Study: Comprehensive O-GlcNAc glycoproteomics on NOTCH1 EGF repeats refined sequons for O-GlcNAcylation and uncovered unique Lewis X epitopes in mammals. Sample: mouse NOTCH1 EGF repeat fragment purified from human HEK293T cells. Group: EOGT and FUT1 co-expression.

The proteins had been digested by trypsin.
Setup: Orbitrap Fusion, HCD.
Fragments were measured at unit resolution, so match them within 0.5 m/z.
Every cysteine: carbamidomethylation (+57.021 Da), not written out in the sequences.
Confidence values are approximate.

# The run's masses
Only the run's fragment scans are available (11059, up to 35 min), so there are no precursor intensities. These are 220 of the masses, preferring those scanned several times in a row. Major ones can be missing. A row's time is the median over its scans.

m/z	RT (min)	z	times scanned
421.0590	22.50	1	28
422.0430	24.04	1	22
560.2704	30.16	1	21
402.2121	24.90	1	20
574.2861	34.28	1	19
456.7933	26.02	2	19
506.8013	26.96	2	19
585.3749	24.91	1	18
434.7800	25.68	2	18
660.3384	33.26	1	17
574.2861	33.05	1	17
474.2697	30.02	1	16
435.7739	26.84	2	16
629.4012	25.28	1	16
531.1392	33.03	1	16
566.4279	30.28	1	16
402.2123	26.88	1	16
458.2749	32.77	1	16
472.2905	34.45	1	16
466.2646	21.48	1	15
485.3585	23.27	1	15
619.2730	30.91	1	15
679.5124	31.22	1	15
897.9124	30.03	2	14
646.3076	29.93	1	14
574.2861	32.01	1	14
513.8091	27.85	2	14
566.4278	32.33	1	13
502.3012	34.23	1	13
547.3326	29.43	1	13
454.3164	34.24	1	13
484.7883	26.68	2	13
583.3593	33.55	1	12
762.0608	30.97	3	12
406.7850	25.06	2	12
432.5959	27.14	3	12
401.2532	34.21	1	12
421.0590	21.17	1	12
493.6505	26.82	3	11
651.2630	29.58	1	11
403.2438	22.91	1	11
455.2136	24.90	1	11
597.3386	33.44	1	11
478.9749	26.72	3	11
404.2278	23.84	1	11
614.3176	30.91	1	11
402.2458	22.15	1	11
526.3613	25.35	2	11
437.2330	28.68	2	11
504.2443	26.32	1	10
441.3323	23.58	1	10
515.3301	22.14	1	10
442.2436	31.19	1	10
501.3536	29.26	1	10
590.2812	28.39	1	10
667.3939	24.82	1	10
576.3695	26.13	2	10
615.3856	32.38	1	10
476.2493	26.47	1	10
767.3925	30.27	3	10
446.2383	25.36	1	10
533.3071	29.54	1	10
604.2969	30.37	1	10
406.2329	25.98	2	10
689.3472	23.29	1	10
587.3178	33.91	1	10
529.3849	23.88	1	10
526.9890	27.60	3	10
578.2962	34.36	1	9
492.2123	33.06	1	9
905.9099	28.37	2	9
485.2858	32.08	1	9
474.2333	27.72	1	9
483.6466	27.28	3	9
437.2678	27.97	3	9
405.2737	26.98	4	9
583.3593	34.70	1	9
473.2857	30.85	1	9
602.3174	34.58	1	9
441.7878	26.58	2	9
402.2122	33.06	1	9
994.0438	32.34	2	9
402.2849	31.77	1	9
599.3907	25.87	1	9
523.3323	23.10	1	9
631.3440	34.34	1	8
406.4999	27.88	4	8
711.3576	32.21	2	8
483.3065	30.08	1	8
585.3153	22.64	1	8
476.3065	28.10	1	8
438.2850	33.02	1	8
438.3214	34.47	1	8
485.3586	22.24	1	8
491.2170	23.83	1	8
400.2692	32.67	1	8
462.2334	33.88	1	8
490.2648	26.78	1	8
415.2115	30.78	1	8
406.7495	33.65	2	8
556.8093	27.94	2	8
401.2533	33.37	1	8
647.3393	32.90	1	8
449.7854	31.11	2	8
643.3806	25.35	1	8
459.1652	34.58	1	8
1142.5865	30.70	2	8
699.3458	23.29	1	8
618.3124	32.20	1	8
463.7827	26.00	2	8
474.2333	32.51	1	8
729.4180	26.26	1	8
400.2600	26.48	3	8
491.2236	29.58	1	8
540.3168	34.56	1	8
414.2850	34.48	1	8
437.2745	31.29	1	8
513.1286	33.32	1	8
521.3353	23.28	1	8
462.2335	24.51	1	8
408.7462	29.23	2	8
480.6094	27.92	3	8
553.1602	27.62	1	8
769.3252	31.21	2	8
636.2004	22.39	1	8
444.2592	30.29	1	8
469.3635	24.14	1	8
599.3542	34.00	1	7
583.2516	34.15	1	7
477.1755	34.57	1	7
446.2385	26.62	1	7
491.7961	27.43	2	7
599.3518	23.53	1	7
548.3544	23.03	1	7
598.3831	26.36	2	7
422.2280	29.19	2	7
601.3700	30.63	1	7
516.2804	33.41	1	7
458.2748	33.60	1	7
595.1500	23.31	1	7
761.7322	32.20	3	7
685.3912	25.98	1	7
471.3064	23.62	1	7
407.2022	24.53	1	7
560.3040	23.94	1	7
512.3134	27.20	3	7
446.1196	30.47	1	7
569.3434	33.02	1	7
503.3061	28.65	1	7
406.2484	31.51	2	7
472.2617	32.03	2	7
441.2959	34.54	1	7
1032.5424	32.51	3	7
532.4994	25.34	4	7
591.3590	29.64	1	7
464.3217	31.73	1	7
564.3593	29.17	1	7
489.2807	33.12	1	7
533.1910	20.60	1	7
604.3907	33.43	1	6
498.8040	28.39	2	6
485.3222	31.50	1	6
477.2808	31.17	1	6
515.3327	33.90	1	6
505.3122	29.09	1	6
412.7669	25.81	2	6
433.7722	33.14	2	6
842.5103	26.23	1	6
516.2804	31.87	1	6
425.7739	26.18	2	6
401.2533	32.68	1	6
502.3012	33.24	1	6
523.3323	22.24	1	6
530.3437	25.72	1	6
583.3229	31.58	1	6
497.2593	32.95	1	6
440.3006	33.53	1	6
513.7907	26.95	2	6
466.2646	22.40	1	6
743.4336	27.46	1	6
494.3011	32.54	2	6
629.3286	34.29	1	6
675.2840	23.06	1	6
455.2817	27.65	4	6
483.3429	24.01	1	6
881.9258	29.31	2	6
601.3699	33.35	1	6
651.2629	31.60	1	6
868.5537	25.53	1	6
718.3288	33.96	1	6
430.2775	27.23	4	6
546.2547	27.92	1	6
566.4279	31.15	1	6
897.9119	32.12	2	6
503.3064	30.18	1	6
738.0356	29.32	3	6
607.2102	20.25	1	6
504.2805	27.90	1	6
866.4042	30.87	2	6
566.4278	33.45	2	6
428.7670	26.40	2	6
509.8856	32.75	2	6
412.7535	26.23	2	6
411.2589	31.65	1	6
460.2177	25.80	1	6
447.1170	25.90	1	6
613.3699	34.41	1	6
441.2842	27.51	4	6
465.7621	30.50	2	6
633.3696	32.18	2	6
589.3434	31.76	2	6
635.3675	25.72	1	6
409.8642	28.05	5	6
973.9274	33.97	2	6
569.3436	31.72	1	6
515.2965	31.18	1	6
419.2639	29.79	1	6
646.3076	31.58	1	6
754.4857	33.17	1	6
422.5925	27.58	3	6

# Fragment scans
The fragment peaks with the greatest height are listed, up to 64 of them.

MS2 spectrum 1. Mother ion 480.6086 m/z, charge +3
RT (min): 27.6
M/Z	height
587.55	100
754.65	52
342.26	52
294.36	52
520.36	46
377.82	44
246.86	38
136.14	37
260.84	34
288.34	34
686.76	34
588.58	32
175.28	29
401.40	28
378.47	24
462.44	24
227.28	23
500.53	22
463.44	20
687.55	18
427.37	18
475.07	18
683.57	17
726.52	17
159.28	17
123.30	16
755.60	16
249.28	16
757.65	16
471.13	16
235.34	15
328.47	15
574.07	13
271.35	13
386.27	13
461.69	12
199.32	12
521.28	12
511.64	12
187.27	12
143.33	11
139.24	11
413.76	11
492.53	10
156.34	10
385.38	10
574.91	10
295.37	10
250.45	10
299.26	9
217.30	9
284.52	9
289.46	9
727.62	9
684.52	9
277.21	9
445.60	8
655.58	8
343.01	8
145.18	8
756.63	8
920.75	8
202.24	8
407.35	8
Candidate sequences: {"RHPEYAVSVLLR": 0.99}
Identified fragments: 587.55 is y5, 754.65 is b6, 342.26 is b5(2+), 294.36 is b2, 520.36 is b4 or b9(2+), 377.82 is b6(2+), 136.14 is Y immonium, 260.84 is b4(2+), 288.34 is y2, 686.76 is y6, 588.58 is y5 isotope, 175.28 is y1, 401.40 is y3, 500.53 is y4, 427.37 is b7(2+), 475.07 is prec-18(3+), 683.57 is b5, 755.60 is b6 isotope, 757.65 is y7, 471.13 is b8(2+), 574.07 is y10(2+), 271.35 is y2-17, 684.52 is b5 isotope, 920.75 is y8

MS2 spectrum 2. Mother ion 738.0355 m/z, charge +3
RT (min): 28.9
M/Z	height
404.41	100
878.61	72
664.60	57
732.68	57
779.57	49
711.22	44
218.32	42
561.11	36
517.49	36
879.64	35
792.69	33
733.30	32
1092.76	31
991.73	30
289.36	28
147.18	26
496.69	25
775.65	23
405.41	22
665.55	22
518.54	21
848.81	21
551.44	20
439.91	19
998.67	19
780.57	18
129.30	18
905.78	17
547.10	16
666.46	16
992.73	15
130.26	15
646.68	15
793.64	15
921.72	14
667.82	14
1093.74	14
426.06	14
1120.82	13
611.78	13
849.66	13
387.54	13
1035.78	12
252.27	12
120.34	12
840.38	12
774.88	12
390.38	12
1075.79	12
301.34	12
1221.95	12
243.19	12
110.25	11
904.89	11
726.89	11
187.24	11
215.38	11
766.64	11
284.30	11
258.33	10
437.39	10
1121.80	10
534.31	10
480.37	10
Candidate sequences: {"LGEHNIDVLEGNEQFIN(+0.98)AAK": 0.98}
Identified fragments: 404.41 is y4, 878.61 is b8, 664.60 is y6 or b6, 779.57 is b7, 711.22 is b13(2+), 218.32 is y2, 561.11 is b10(2+), 517.49 is y5, 879.64 is b8 isotope, 792.69 is y7, 1092.76 is y10, 991.73 is b9, 289.36 is y3, 147.18 is y1, 496.69 is b9(2+), 405.41 is y4 isotope, 848.81 is b15(2+), 551.44 is b5, 439.91 is b8(2+), 780.57 is b7 isotope, 129.30 is y1-18, 547.10 is y10(2+), 992.73 is b9 isotope, 646.68 is b12(2+), 793.64 is y7 isotope, 921.72 is y8, 1093.74 is y10 isotope, 1120.82 is b10, 611.78 is y11(2+), 1035.78 is y9, 120.34 is F immonium, 774.88 is y14(2+) or b14(2+), 390.38 is b7(2+), 110.25 is H immonium, 437.39 is b4, 1121.80 is b10 isotope

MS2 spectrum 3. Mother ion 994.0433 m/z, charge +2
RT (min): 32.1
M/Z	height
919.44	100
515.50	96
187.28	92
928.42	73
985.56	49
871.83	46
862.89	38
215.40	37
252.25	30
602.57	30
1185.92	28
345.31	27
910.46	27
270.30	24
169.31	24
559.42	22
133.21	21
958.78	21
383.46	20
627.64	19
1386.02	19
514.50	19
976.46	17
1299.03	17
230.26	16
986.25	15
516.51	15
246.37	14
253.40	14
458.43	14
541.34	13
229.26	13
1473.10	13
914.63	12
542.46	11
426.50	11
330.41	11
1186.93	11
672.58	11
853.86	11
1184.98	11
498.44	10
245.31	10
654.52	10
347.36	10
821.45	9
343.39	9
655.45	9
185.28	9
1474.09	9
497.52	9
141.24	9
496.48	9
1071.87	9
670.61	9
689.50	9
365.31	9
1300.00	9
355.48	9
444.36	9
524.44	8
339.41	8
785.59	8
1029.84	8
Candidate sequences: {"TLDNDIMLIKLSSPVTLN": 0.99}
Identified fragments: 187.28 is a2, 928.42 is b17(2+), 871.83 is b16(2+), 215.40 is b2, 559.42 is b5, 133.21 is y1, 958.78 is y9, 246.37 is y2, 541.34 is b5-18, 229.26 is y2-17, 426.50 is b4-18, 330.41 is b3, 672.58 is b6, 1184.98 is y11, 654.52 is b6-18, 347.36 is y3, 1071.87 is y10, 444.36 is b4, 785.59 is b7-18, 1029.84 is b9

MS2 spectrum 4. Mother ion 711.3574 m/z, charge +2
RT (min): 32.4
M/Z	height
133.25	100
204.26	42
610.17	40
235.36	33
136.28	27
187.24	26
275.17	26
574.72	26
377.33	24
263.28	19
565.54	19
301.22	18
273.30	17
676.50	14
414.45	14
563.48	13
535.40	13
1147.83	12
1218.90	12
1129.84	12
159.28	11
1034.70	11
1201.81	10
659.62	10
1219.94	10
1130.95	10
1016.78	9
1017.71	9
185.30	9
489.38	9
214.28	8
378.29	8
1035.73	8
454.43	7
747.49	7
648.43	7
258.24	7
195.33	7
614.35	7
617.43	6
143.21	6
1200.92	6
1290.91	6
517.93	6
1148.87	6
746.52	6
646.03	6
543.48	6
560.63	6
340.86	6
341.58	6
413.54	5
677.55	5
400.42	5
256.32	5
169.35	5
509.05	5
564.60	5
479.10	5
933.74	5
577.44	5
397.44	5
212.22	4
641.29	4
Candidate sequences: {"YVNWIQ(+0.98)QTIAAN": 0.70, "YVNWIQQ(+0.98)TIAAN": 0.20, "YVN(+0.98)WIQQTIAAN": 0.05}
Identified fragments (best match): 133.25 is y1, 204.26 is y2, 235.36 is a2, 187.24 is y2-17, 275.17 is y3, 377.33 is b3, 263.28 is b2, 676.50 is b5, 563.48 is b4, 535.40 is a4, 1147.83 is b9, 1218.90 is b10, 1129.84 is b9-18, 159.28 is W immonium, 1034.70 is b8, 1201.81 is b10-17, 659.62 is b5-17, 1219.94 is b10 isotope, 1130.95 is b9-18 isotope, 1016.78 is b8-18, 489.38 is y5, 378.29 is b3 isotope, 1035.73 is b8 isotope, 648.43 is a5, 258.24 is y3-17, 617.43 is y6, 1148.87 is b9 isotope, 746.52 is y7, 677.55 is b5 isotope, 564.60 is b4 isotope, 933.74 is b7

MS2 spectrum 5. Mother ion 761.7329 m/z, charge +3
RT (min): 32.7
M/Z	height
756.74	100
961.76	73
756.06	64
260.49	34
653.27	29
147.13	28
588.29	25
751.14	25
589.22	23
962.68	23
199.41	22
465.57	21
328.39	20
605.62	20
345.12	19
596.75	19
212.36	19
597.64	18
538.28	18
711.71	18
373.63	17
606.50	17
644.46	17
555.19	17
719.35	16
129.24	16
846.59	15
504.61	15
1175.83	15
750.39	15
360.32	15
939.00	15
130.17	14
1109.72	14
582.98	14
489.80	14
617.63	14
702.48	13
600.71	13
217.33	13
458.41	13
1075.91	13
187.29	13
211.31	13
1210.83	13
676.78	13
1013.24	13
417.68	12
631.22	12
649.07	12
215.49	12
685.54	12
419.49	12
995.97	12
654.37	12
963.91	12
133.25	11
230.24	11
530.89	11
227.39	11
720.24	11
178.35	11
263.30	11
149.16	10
Candidate sequences: {"IITHPNFNGNTLDNDIMLIK": 0.99}
Identified fragments: 961.76 is y8, 756.06 is prec-18(3+), 260.49 is y2, 962.68 is y8 isotope, 199.41 is a2, 465.57 is b4, 328.39 is b3, 605.62 is b11(2+), 596.75 is b11-18(2+), 538.28 is y9(2+), 373.63 is y3, 555.19 is b10(2+), 129.24 is y1-18, 846.59 is y7, 504.61 is y4, 1175.83 is y10, 617.63 is y5, 676.78 is b6, 227.39 is b2

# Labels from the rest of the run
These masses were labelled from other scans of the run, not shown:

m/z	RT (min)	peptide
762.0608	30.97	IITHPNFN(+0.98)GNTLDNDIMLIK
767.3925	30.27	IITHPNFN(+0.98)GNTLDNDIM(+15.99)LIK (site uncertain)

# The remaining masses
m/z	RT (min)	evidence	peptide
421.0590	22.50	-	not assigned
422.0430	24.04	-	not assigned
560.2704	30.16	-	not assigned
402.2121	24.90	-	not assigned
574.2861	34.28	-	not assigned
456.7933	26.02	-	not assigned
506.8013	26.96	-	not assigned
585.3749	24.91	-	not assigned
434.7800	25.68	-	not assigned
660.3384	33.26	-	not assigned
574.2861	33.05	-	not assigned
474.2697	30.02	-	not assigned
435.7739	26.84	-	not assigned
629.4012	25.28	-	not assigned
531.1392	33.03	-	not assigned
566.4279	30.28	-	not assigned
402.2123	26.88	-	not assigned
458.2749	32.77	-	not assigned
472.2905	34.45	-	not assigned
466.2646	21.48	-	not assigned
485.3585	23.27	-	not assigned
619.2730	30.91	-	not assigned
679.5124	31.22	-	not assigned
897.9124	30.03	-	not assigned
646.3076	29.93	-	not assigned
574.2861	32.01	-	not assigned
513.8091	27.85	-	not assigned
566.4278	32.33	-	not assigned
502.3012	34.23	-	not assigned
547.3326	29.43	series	probably a PEG-type polymer or detergent, in a series with steps of C2H4O
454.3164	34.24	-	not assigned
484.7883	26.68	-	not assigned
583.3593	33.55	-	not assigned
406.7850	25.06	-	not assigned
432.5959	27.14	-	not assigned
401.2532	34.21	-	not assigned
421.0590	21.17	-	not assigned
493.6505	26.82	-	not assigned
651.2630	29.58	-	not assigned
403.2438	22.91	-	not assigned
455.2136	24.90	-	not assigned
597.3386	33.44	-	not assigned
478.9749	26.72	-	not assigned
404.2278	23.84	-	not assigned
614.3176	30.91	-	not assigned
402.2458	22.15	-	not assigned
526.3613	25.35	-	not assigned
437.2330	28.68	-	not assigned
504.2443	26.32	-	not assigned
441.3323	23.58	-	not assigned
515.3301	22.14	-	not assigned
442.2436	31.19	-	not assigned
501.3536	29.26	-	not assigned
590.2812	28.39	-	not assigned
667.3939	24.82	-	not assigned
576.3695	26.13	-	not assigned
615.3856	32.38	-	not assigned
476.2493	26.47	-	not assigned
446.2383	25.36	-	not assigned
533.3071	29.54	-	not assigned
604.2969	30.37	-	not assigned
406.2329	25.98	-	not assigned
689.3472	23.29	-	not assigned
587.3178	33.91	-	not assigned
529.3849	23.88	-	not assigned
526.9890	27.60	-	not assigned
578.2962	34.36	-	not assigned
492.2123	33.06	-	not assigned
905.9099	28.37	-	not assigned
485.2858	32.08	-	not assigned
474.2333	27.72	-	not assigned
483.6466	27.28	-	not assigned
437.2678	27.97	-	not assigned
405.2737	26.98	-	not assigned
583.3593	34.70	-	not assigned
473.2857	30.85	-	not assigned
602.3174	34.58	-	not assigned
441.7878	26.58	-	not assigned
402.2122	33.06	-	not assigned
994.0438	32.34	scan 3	TLDNDIMLIKLSSPVTLN
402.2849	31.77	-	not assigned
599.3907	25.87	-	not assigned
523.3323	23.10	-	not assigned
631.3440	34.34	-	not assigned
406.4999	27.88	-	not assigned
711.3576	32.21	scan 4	YVNWIQ(+0.98)QTIAAN (site uncertain)
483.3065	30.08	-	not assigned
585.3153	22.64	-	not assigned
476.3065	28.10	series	probably a PEG-type polymer or detergent, in a series with steps of C2H4O
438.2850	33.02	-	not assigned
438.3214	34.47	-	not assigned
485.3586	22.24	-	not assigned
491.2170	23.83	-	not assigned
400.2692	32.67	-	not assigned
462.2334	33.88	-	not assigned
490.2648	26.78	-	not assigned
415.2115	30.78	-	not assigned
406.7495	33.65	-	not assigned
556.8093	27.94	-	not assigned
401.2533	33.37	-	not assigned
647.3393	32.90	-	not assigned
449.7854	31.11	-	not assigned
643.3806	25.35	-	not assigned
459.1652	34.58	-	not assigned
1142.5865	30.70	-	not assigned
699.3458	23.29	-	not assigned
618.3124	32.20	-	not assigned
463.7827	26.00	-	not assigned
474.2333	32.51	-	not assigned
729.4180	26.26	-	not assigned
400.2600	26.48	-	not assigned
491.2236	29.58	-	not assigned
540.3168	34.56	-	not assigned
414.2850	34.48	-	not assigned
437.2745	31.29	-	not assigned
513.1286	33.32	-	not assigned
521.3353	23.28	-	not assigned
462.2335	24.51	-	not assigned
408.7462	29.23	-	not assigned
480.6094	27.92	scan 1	RHPEYAVSVLLR
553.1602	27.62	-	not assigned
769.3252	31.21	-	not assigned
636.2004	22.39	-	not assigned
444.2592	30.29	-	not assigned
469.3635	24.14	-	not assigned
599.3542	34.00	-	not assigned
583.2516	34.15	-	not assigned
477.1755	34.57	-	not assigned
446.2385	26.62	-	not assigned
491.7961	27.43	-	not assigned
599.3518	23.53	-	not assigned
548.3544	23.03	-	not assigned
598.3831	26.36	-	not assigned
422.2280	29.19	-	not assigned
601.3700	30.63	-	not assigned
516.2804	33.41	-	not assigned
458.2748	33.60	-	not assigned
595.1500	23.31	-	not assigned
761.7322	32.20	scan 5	IITHPNFNGNTLDNDIMLIK
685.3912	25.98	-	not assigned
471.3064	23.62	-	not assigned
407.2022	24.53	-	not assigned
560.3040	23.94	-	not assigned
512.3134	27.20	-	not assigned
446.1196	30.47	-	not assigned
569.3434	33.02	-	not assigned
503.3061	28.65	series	probably a PEG-type polymer or detergent, in a series with steps of C2H4O
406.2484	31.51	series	probably a PEG-type polymer or detergent, in a series with steps of C2H4O
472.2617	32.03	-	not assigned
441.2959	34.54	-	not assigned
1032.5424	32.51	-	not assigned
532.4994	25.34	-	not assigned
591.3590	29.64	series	probably a PEG-type polymer or detergent, in a series with steps of C2H4O
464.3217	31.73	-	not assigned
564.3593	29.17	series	probably a PEG-type polymer or detergent, in a series with steps of C2H4O
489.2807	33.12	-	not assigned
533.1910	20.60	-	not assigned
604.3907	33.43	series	probably a PEG-type polymer or detergent, in a series with steps of C2H4O
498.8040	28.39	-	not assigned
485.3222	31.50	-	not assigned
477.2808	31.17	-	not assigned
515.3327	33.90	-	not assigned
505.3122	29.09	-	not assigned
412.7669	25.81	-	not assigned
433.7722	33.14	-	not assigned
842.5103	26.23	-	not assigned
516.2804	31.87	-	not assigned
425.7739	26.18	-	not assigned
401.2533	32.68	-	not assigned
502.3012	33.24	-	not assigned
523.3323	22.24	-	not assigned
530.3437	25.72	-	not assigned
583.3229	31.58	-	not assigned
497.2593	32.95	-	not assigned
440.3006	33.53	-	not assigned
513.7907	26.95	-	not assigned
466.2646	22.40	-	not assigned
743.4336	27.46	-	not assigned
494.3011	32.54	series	probably a PEG-type polymer or detergent, in a series with steps of C2H4O
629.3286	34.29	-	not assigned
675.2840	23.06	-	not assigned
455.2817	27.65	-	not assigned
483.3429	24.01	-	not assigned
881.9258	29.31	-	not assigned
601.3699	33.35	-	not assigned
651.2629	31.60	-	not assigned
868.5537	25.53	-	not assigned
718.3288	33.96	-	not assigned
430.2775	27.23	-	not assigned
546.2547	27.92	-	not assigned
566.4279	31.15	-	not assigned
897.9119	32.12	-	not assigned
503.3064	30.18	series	probably a PEG-type polymer or detergent, in a series with steps of C2H4O
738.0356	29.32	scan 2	LGEHNIDVLEGNEQFIN(+0.98)AAK
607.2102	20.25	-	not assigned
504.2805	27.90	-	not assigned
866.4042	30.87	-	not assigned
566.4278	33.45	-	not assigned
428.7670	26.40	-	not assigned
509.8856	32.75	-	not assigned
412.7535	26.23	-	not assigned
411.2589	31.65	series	probably a PEG-type polymer or detergent, in a series with steps of C2H4O
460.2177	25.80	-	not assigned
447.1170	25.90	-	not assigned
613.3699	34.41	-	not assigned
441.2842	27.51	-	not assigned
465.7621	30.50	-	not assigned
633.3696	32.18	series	probably a PEG-type polymer or detergent, in a series with steps of C2H4O
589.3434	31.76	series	probably a PEG-type polymer or detergent, in a series with steps of C2H4O
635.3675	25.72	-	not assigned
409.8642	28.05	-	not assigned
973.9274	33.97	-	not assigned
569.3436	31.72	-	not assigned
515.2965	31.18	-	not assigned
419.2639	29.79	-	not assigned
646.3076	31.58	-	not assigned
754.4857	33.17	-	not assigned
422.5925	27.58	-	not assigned